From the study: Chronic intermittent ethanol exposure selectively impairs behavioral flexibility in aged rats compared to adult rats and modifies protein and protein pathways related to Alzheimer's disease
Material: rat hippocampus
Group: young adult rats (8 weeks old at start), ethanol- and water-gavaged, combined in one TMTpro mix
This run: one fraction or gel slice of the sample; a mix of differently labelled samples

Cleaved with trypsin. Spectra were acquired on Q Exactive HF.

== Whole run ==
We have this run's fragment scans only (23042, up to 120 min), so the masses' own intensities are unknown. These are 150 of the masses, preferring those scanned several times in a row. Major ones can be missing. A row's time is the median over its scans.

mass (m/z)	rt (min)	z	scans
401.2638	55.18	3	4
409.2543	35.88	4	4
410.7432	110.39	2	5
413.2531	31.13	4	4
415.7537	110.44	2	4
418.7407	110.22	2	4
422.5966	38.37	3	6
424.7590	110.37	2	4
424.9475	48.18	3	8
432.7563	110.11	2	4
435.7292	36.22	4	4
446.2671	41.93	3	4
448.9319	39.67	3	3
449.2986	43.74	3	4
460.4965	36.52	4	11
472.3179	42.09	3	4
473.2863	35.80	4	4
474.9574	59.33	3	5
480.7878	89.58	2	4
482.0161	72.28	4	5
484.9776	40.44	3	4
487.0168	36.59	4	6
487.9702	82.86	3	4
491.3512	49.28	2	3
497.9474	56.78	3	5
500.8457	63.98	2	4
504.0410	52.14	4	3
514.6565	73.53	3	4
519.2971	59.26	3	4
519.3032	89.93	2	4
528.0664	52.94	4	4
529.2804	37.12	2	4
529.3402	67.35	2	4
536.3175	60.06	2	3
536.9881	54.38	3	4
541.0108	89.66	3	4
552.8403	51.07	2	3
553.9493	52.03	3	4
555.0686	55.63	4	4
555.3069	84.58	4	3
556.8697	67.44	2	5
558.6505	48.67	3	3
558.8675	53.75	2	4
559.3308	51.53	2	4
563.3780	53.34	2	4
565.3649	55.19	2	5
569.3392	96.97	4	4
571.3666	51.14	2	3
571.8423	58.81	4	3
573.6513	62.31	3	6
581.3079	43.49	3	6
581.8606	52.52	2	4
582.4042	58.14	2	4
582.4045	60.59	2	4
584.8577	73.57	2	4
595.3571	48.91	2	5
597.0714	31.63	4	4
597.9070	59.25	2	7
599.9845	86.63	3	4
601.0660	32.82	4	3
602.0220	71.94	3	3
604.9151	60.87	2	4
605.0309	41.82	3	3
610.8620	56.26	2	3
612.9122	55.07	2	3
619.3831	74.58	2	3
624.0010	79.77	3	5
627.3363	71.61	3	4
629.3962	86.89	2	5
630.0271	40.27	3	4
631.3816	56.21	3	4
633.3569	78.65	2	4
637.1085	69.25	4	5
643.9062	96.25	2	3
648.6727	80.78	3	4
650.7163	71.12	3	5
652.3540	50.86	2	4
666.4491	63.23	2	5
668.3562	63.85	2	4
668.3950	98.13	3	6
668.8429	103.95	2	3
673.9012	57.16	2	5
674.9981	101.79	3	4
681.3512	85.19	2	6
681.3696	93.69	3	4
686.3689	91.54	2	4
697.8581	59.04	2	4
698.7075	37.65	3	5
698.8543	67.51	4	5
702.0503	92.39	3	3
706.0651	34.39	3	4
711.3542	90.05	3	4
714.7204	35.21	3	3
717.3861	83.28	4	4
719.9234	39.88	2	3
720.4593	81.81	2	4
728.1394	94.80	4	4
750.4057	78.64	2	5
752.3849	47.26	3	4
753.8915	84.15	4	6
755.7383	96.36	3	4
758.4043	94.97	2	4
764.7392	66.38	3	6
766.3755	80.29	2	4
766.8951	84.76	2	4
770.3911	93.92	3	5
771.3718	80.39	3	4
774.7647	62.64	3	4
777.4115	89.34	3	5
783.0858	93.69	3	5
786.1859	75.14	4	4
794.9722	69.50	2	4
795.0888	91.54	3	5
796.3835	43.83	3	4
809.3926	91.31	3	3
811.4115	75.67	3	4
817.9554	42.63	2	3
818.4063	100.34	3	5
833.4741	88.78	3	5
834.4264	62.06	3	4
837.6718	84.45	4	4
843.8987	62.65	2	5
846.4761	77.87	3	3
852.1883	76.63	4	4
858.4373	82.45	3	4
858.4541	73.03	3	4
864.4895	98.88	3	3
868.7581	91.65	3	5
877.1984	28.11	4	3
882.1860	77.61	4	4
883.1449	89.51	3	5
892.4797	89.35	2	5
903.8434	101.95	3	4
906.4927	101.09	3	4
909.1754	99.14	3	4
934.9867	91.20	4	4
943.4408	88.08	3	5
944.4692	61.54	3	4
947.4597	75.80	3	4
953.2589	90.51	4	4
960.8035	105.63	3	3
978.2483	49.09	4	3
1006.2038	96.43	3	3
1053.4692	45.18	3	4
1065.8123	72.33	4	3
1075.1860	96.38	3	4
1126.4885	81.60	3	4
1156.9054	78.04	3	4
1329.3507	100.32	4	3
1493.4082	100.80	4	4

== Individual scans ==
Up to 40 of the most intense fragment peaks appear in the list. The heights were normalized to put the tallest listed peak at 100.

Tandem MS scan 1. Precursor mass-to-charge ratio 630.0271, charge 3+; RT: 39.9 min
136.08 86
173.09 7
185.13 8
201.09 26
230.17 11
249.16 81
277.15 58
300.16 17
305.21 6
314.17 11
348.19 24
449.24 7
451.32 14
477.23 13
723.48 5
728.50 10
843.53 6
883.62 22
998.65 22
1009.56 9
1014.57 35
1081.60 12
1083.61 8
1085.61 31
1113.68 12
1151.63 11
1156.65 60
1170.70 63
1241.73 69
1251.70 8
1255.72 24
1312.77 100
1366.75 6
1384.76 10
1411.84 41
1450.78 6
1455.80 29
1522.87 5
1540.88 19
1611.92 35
Assigned peaks:
136.08: imm(Y)
173.09: internal AE-CO
185.13: internal LA
201.09: internal AE
249.16: a2
277.15: b2
300.16: internal AEV
305.21: tag ion
314.17: internal LAE
348.19: b3
449.24: a4
451.32: y1
477.23: b4
883.62: y2
998.65: y3
1113.68: y4
1170.70: y5
1241.73: y6
1312.77: y7
1411.84: y8
1522.87: y9-H2O
1540.88: y9
1611.92: y10
Potential peptides: {"YLAEVAAGDDK(+304.21)K(+304.21)": 0.99}
From: 14-3-3 protein zeta/delta (Ywhaz, P63102)

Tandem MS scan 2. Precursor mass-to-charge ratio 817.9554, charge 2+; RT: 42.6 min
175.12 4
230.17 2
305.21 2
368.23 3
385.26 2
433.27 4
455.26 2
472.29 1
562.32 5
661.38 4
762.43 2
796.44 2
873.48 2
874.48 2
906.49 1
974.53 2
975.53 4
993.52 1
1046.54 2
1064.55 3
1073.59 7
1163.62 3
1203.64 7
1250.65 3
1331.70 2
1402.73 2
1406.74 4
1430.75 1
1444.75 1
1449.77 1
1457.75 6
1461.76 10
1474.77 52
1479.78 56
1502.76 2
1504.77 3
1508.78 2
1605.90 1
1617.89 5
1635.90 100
Assigned peaks:
175.12: y1
305.21: tag ion
368.23: y3-NH3
385.26: y3
433.27: b1
455.26: y4-NH3
472.29: y4
562.32: b2
661.38: b3
762.43: b4
873.48: y9
874.48: y9 13C
906.49: b6
974.53: y10
993.52: b7
1046.54: b8-H2O
1064.55: b8
1073.59: y11
1163.62: b9
1250.65: b10
Potential peptides: {"(+304.21)-QEVTGSSAVSPIR": 0.99}
From: Connector enhancer of kinase suppressor of ras 2 (Cnksr2, Q9Z1T4)

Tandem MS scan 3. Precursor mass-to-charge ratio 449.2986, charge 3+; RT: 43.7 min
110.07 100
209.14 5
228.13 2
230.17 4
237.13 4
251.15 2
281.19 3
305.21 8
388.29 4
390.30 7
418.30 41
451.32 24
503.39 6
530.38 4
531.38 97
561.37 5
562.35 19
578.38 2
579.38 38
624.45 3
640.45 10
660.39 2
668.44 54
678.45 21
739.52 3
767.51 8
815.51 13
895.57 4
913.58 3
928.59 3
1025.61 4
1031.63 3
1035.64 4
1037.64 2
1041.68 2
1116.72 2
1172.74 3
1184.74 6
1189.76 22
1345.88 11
Assigned peaks:
110.07: imm(H)
209.14: internal VH-CO
228.13: internal GAV
237.13: internal VH
305.21: tag ion
390.30: a1
418.30: b1
451.32: y1
503.39: a2
531.38: b2
815.51: y5
895.57: b6
928.59: y6
1345.88: p
Potential peptides: {"(+304.21)-LLGAVHK(+304.21)": 0.75}
From: Mitochondrial nucleoid associated protein 1 (Mtnap1, A0A8I6ADE6), if the peptide is right

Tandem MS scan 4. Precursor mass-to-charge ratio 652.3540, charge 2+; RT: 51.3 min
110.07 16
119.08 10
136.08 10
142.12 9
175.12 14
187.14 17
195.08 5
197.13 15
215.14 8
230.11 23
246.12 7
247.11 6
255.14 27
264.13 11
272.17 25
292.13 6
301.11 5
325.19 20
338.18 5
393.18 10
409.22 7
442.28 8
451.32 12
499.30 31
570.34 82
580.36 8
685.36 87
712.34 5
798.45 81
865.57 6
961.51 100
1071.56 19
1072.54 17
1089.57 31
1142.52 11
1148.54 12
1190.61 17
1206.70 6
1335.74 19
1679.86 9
Assigned peaks:
136.08: imm(Y)
175.12: y1
187.14: a2
197.13: b2-H2O
215.14: b2
230.11: internal TQ
255.14: y2-NH3
264.13: internal QY-CO
272.17: y2
292.13: internal QY
301.11: internal DAGG
325.19: b3-H2O
393.18: internal TQY
442.28: y4
499.30: y5
570.34: y6
685.36: y7
798.45: y8
961.51: y9
1071.56: y10-H2O
1072.54: y10-NH3
1089.57: y10
1190.61: y11
Potential peptides: {"ITQYLDAGGIPR": 0.99}
From: Calcium/calmodulin-dependent protein kinase type II subunit alpha (Camk2a, P11275)

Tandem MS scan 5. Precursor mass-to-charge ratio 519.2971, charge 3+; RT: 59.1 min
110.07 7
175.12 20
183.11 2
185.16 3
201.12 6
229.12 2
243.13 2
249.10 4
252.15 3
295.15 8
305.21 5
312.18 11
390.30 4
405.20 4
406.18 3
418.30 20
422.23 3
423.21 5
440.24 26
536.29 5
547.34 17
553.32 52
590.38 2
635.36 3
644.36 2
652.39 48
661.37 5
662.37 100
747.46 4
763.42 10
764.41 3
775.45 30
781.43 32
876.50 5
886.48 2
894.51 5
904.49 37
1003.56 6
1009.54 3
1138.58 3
Assigned peaks:
110.07: imm(H)
175.12: y1
201.12: internal DL-CO
229.12: internal DL
243.13: internal LE
295.15: y2-NH3
305.21: tag ion
312.18: y2
390.30: a1
418.30: b1
422.23: y3-H2O
423.21: y3-NH3
440.24: y3
536.29: y4-NH3
547.34: b2
553.32: y4
635.36: y5-NH3
644.36: b3-H2O
652.39: y5
662.37: b3
747.46: a4
763.42: y6-H2O
764.41: y6-NH3
775.45: b4
781.43: y6
876.50: y7-H2O
886.48: b5-H2O
894.51: y7
904.49: b5
1003.56: b6
1009.54: y8
1138.58: y9
Potential peptides: {"(+304.21)-LEDLEVIQHR": 0.99}
From: Spectrin beta chain (Sptbn1, A6JQC5)

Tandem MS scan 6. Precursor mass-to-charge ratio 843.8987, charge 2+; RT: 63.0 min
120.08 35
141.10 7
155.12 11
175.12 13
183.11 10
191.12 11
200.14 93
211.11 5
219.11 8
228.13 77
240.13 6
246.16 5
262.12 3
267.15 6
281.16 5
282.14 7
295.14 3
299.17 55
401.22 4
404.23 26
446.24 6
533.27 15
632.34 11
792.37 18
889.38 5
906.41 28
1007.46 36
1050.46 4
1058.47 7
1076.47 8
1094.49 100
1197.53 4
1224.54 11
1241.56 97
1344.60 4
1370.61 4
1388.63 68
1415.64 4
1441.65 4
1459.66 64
Assigned peaks:
120.08: imm(F)
175.12: y1
191.12: internal AF-CO
200.14: a2
211.11: b2-NH3
219.11: internal AF
228.13: b2
246.16: y2
267.15: internal FF-CO
281.16: b3-H2O
282.14: b3-NH3
295.14: internal FF
299.17: b3
404.23: y4
446.24: b4
533.27: y5
632.34: y6
792.37: y7
889.38: y8-NH3
906.41: y8
1007.46: y9
1076.47: y10-H2O
1094.49: y10
1224.54: y11-NH3
1241.56: y11
1370.61: y12-H2O
1388.63: y12
1441.65: b13
1459.66: y13
Potential peptides: {"NIAFFSTNC(+57.02)VEGTAR": 0.99}
From: Sodium/potassium-transporting ATPase subunit alpha-1 (Atp1a1, P06685)

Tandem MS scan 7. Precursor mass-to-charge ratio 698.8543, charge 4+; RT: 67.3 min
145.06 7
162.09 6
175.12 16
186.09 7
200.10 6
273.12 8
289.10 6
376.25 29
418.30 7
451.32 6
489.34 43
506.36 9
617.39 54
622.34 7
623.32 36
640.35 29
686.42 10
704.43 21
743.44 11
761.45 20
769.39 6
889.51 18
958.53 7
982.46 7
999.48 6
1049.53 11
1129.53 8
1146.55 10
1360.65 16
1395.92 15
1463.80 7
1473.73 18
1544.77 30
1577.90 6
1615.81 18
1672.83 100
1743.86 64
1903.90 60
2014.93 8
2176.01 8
Assigned peaks:
145.06: internal SG
175.12: y1
186.09: internal GQ
200.10: internal AGA
273.12: y2-NH3
289.10: internal QC(+57.02)
376.25: b1
489.34: b2
617.39: b3
622.34: y5-H2O
623.32: y10^2
640.35: y5
686.42: b4-H2O
704.43: b4
743.44: b5-H2O
761.45: b5
769.39: y6
889.51: b6
982.46: y8-NH3
999.48: y8
1049.53: b7
1129.53: y9-NH3
1146.55: y9
1360.65: y11
1473.73: y12
1544.77: y13
1615.81: y14
1672.83: y15
1743.86: y16
1903.90: y17
2014.93: y18-NH3
2176.01: y20
Potential peptides: {"(+304.21)-ALQSGQC(+57.02)AGAALDVFTEEPPRDR": 0.99}
From: D-3-phosphoglycerate dehydrogenase (Phgdh, O08651)

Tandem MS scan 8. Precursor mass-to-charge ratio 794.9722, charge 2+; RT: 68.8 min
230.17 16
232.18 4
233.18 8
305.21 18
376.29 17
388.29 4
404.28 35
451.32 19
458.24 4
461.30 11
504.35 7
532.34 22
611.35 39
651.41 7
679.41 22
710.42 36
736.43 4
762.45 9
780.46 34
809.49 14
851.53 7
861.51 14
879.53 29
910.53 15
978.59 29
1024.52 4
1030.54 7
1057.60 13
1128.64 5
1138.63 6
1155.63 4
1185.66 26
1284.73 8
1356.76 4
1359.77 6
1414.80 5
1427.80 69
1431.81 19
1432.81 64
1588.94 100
Assigned peaks:
305.21: tag ion
376.29: a1
404.28: b1
451.32: y1
461.30: b2
504.35: a3
532.34: b3
611.35: y2
651.41: a4
679.41: b4
710.42: y3
762.45: b5-H2O
780.46: b5
809.49: y4
851.53: a6
861.51: b6-H2O
879.53: b6
910.53: y5
978.59: b7
1057.60: y6
1128.64: y7
1138.63: b8
1185.66: y8
1588.94: p
Potential peptides: {"(+304.21)-VGAFTVVC(+57.02)K(+304.21)": 0.99}
From: Aspartate aminotransferase, mitochondrial (Got2, P00507)

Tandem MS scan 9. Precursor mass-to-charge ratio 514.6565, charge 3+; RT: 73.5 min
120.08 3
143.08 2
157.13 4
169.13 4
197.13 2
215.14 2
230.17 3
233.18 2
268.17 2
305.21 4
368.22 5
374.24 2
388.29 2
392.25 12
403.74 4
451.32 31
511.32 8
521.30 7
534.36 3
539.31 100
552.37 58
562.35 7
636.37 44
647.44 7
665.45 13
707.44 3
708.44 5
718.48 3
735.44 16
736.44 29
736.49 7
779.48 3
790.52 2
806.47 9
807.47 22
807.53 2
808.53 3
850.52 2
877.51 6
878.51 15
Assigned peaks:
120.08: imm(F)
143.08: internal AA
169.13: internal PV-CO
197.13: internal PV
215.14: internal LT
268.17: internal PVA
305.21: tag ion
392.25: b1
451.32: y1
511.32: a2
521.30: b2-H2O
534.36: y2-H2O
539.31: b2
552.37: y2
636.37: b3
647.44: y3-H2O
665.45: y3
707.44: a4
718.48: y4-H2O
735.44: b4
736.49: y4
806.47: b5
807.53: y5
877.51: b6
Potential peptides: {"(+304.21)-SFPVAALTK(+304.21)": 0.99}
From: SET binding factor 1 (Sbf1, M0RAP5)

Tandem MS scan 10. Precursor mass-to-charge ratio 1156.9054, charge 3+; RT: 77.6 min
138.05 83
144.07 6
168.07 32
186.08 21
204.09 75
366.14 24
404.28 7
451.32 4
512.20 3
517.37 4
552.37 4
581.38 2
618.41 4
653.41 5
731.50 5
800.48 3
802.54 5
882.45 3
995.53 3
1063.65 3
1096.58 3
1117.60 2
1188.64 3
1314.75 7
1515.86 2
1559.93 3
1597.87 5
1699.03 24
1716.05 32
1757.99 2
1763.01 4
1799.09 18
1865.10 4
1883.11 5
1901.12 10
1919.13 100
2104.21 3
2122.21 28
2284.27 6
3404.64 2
Assigned peaks:
138.05: oxonium HexNAc fragment
144.07: oxonium HexNAc fragment
168.07: oxonium HexNAc-2H2O
186.08: oxonium HexNAc-H2O
204.09: oxonium HexNAc
366.14: oxonium HexHexNAc
404.28: b1
451.32: y1
512.20: oxonium HexHexNAcFuc
517.37: b2
552.37: y2
618.41: b3
653.41: y3
731.50: b4
800.48: y4
802.54: b5
1063.65: b7
1716.05: Y0
1919.13: Y1
2122.21: Y2
2284.27: Y3
Potential peptides: {"(+304.21)-VLTLANFTTK(+304.21) carrying about 1753 Da of N-glycan of unsettled composition": 0.90}
From: Thy-1 membrane glycoprotein (Thy1, P01830)

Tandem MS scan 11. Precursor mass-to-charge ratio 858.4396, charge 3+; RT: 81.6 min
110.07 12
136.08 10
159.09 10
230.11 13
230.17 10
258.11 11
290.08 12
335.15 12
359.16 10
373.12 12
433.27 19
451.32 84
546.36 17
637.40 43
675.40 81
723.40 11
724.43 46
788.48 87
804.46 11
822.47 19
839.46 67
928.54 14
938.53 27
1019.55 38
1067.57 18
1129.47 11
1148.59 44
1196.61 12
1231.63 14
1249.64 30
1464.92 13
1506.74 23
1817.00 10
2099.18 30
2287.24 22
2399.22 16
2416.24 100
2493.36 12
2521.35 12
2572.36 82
Assigned peaks:
159.09: imm(W)
230.11: internal TQ
258.11: internal QE
290.08: internal C(+57.02)E
359.16: internal ETQ
433.27: b1
451.32: y1
546.36: b2
637.40: y2
675.40: b3
724.43: y3
788.48: b4
839.46: y4
938.53: y5
1019.55: b6
1067.57: y6
1148.59: b7
1196.61: y7
1231.63: b8-H2O
1249.64: b8
1506.74: b10
Potential peptides: {"(+304.21)-QLELAC(+57.02)ETQEEVDSWK(+304.21)": 0.99}
From: Dynamin-1 (Dnm1, P21575)

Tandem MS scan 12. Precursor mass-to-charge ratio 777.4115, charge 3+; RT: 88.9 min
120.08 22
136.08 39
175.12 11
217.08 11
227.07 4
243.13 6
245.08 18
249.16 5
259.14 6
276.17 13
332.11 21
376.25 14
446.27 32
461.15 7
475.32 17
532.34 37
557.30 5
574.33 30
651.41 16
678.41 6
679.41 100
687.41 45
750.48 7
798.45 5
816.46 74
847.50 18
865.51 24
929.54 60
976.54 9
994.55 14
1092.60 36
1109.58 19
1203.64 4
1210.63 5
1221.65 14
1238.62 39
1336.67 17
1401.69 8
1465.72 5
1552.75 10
Assigned peaks:
120.08: imm(F)
136.08: imm(Y)
175.12: y1
217.08: internal SE
227.07: internal ED-H2O
243.13: internal LE
245.08: internal ED
259.14: y2-NH3
276.17: y2
332.11: internal SED
376.25: b1
446.27: y4
461.15: internal SEDE
475.32: b2
532.34: b3
557.30: y5-NH3
574.33: y5
651.41: a4
679.41: b4
687.41: y6
798.45: y7-H2O
816.46: y7
847.50: b6-H2O
865.51: b6
929.54: y8
976.54: b7-H2O
994.55: b7
1092.60: y9
1109.58: b8
1203.64: y10-H2O
1210.63: a9
1221.65: y10
1238.62: b9
1336.67: y11
1401.69: b10
1465.72: y12
1552.75: y13
Potential peptides: {"(+304.21)-AVGFVSEDEYLEIQGITR": 0.99}
From: Neurotrimin (Ntm, A0ABK0KXF1)

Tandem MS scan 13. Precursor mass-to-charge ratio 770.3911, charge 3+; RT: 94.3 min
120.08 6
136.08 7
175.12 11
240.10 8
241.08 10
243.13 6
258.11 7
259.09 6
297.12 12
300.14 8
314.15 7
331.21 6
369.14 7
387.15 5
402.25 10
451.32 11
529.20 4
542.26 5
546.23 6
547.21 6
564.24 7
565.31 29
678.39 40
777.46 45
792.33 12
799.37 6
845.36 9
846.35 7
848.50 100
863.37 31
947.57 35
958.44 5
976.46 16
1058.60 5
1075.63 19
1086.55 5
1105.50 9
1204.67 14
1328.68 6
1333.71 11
Assigned peaks:
136.08: imm(Y)
175.12: y1
240.10: internal EQ-H2O
241.08: internal EE-H2O
243.13: internal IE
258.11: internal EQ
259.09: internal EE
297.12: b3-NH3
300.14: internal PMA
314.15: b3
331.21: y3
369.14: internal EEQ-H2O
387.15: internal EEQ
402.25: y4
542.26: internal PMAIE
546.23: b5-H2O
547.21: b5-NH3
564.24: b5
565.31: y5
678.39: y6
777.46: y7
792.33: b7
845.36: b8-H2O
846.35: b8-NH3
848.50: y8
863.37: b8
947.57: y9
958.44: b9-H2O
976.46: b9
1058.60: y10-NH3
1075.63: y10
1105.50: b10
1204.67: y11
1333.71: y12
Potential peptides: {"QGQYSPMAIEEQVAVIYAGVR": 0.99}
From: ATP synthase F(1) complex subunit alpha, mitochondrial (Atp5f1a, P15999)

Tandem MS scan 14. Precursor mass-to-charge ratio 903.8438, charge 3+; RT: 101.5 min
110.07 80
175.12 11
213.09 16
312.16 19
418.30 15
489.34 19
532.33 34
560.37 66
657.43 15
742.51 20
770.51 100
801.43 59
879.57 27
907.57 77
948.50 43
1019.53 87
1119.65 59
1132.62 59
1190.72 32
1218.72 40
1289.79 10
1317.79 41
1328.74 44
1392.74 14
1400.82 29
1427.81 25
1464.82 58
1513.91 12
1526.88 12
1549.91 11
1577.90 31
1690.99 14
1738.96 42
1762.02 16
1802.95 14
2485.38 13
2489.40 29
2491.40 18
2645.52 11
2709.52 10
Assigned peaks:
110.07: imm(H)
175.12: y1
213.09: internal PD
312.16: internal PDV
418.30: b1
489.34: b2
532.33: y4
560.37: b3
657.43: b4
742.51: a5
770.51: b5
801.43: y7
879.57: a6
907.57: b6
948.50: y8
1019.53: y9
1119.65: b8
1132.62: y10
1190.72: a9
1218.72: b9
1289.79: a10
1317.79: b10
1328.74: y12-CH4SO
1392.74: y12
1400.82: b11-CH4SO
1427.81: y13-CH4SO
1464.82: b11
1513.91: b12-CH4SO
1526.88: y14-CH4SO
1549.91: a12
1577.90: b12
1690.99: b13
1738.96: y16-CH4SO
1762.02: b14
1802.95: y16
2709.52: p
Potential peptides: {"(+304.21)-LAAPIHPDVVM(+15.99)LIAFPGDILMR": 0.99}
From: Excitatory amino acid transporter 2 (Slc1a2, P31596)

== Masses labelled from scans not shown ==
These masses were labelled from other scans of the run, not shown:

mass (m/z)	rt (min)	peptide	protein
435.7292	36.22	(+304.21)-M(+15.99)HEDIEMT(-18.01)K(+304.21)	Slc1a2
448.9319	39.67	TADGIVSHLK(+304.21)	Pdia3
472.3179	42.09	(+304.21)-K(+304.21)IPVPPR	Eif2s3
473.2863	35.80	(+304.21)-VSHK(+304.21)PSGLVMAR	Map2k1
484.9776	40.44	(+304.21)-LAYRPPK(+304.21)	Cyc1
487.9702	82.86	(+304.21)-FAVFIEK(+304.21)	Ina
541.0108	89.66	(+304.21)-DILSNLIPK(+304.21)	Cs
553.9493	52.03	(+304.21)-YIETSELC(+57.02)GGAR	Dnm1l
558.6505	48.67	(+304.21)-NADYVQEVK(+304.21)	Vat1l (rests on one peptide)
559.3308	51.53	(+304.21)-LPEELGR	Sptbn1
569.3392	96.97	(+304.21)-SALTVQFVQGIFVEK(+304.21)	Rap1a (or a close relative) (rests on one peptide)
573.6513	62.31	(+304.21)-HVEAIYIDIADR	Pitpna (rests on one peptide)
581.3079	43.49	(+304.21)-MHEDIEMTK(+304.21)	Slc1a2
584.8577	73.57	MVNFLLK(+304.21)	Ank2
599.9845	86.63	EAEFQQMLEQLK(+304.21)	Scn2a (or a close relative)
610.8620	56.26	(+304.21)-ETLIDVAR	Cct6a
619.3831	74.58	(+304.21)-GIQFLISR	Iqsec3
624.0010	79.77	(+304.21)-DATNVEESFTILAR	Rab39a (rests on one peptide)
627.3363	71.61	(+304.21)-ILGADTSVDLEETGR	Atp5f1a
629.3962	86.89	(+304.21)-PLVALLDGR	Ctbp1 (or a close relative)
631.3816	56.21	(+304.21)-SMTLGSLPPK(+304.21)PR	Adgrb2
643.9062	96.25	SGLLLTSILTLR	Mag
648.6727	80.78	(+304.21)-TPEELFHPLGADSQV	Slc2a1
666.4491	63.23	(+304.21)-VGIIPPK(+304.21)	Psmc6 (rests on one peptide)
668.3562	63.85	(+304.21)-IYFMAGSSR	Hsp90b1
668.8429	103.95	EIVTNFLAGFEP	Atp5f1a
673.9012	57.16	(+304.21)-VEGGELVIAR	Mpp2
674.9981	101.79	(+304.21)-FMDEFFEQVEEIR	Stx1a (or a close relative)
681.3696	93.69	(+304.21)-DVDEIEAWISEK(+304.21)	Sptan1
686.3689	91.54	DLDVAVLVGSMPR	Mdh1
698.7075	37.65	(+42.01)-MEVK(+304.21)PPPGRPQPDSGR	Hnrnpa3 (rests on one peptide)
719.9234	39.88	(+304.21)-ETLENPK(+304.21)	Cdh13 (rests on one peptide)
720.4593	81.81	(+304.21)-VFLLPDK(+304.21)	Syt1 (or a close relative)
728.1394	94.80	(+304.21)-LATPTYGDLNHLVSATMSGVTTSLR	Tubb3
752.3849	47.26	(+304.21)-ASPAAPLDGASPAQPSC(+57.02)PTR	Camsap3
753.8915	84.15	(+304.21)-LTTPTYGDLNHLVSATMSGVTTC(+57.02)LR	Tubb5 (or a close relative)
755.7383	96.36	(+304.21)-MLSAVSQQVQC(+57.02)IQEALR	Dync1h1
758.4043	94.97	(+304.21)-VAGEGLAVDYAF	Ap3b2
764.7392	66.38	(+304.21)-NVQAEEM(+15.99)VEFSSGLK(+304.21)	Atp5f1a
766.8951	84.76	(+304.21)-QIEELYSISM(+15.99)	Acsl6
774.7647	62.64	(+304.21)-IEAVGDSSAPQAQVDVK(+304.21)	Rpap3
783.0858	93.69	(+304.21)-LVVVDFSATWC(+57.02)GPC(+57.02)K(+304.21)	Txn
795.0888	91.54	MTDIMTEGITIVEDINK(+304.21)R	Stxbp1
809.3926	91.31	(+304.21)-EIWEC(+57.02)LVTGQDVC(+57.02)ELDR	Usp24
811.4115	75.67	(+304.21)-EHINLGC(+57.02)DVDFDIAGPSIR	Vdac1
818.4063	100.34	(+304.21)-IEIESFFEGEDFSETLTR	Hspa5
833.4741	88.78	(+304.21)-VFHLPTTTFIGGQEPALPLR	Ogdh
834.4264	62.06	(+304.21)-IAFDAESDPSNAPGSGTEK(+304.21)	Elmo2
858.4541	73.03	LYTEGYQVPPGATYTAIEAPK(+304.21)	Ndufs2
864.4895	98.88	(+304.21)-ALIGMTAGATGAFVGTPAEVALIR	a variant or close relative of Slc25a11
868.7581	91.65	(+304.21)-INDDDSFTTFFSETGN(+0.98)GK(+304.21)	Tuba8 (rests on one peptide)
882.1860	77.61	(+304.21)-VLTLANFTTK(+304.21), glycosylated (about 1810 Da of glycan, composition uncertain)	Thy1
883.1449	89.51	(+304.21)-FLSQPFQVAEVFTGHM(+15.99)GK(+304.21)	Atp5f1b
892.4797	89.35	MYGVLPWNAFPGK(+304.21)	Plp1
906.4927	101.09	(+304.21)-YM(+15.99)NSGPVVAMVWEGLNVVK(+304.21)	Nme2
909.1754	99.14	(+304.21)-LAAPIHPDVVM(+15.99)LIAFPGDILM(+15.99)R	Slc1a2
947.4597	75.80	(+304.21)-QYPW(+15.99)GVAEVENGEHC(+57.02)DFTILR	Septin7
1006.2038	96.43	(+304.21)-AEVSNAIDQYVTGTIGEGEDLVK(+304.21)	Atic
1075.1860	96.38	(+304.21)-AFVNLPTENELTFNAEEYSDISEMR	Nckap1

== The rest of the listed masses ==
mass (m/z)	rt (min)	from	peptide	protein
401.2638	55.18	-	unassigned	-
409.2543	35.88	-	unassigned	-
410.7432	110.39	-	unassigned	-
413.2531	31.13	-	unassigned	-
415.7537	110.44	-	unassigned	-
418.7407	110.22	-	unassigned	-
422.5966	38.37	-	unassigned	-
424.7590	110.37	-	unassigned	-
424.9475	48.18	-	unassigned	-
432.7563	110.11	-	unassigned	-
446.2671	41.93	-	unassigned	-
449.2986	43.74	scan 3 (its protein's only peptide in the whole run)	(+304.21)-LLGAVHK(+304.21) (uncertain)	Mtnap1, if the peptide is right (rests on one peptide)
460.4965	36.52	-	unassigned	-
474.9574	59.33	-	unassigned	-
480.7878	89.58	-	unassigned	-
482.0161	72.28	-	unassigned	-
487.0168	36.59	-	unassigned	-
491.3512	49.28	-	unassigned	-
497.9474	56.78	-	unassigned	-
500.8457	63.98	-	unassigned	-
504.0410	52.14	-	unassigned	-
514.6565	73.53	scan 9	(+304.21)-SFPVAALTK(+304.21)	Sbf1
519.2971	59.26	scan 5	(+304.21)-LEDLEVIQHR	Sptbn1
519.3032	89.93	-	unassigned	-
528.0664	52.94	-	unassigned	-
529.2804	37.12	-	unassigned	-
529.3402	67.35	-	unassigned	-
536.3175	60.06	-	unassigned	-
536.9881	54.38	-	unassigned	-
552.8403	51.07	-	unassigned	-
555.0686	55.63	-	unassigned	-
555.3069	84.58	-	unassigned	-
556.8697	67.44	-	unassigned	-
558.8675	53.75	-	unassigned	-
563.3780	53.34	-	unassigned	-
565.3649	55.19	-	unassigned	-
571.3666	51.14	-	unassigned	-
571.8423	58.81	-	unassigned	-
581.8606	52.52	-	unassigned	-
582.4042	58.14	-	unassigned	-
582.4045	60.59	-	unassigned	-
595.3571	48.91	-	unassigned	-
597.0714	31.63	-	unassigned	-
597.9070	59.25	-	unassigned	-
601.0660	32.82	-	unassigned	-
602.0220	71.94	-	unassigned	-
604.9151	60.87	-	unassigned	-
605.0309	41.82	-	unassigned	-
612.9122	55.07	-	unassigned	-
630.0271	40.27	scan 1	YLAEVAAGDDK(+304.21)K(+304.21)	Ywhaz
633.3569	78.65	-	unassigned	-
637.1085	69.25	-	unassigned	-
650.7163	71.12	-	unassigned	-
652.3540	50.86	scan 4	ITQYLDAGGIPR	Camk2a
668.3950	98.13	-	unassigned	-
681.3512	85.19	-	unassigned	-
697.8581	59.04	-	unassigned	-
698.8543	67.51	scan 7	(+304.21)-ALQSGQC(+57.02)AGAALDVFTEEPPRDR	Phgdh
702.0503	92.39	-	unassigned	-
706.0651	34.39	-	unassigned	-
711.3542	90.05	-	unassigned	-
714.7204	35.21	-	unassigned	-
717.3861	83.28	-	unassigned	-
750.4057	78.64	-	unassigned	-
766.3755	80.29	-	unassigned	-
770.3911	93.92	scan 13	QGQYSPMAIEEQVAVIYAGVR	Atp5f1a
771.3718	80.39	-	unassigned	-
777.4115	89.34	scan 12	(+304.21)-AVGFVSEDEYLEIQGITR	Ntm
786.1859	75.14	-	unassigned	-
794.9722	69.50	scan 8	(+304.21)-VGAFTVVC(+57.02)K(+304.21)	Got2
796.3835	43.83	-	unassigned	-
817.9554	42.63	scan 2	(+304.21)-QEVTGSSAVSPIR	Cnksr2
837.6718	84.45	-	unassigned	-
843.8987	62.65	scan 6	NIAFFSTNC(+57.02)VEGTAR	Atp1a1
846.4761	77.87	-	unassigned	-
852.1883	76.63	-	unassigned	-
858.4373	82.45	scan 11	(+304.21)-QLELAC(+57.02)ETQEEVDSWK(+304.21)	Dnm1
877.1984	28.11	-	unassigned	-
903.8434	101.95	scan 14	(+304.21)-LAAPIHPDVVM(+15.99)LIAFPGDILMR	Slc1a2
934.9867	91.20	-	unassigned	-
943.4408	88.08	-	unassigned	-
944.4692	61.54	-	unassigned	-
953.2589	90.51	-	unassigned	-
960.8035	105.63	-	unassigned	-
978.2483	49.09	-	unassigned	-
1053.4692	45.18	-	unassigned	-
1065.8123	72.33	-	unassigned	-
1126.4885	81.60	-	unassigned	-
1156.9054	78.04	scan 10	(+304.21)-VLTLANFTTK(+304.21) with an N-glycan of about 1753 Da, composition not settled	Thy1
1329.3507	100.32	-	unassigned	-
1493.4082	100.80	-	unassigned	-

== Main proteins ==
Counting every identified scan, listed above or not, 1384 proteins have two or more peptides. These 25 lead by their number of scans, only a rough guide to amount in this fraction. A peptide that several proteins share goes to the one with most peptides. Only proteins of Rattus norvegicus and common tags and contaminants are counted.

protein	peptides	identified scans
Calmodulin-1 (Calm1, P0DP29)	7	82
Excitatory amino acid transporter 2 (Slc1a2, P31596)	11	75
Spectrin alpha chain, non-erythrocytic 1 (Sptan1, P16086)	45	71
Actin, cytoplasmic 2 (Actg1, P63259)	14	70
Tubulin beta-5 chain (Tubb5, P69897)	24	67
Clathrin heavy chain 1 (Cltc, P11442)	28	59
Tubulin alpha-1A chain (Tuba1a, P68370) (or a close relative)	24	46
Thy-1 membrane glycoprotein (Thy1, P01830)	4	46
Spectrin beta chain (Sptbn1, A6JQC5)	29	41
Microtubule-associated protein 2 (Map2, P15146)	26	41
Sodium/potassium-transporting ATPase subunit alpha-3 (Atp1a3, P06687)	22	39
ATP synthase F(1) complex subunit alpha, mitochondrial (Atp5f1a, P15999)	15	36
Myelin proteolipid protein (Plp1, P60203)	7	34
Creatine kinase B-type (Ckb, P07335)	11	31
Cytoplasmic dynein 1 heavy chain 1 (Dync1h1, P38650)	20	29
Dynamin-1 (Dnm1, P21575)	18	29
Fructose-bisphosphate aldolase C (Aldoc, P09117)	7	28
Calcium/calmodulin-dependent protein kinase type II subunit alpha (Camk2a, P11275)	8	27
Reticulon-4 (Rtn4, Q9JK11)	11	26
Tubulin beta-3 chain (Tubb3, Q4QRB4)	10	26
Synapsin-2 (Syn2, Q63537)	10	26
Microtubule-associated protein 1A (Map1a, P34926)	19	25
V-type proton ATPase subunit B, brain isoform (Atp6v1b2, P62815)	13	24
Dihydropyrimidinase-related protein 2 (Dpysl2, P47942)	13	23
Heat shock cognate 71 kDa protein (Hspa8, P63018)	13	23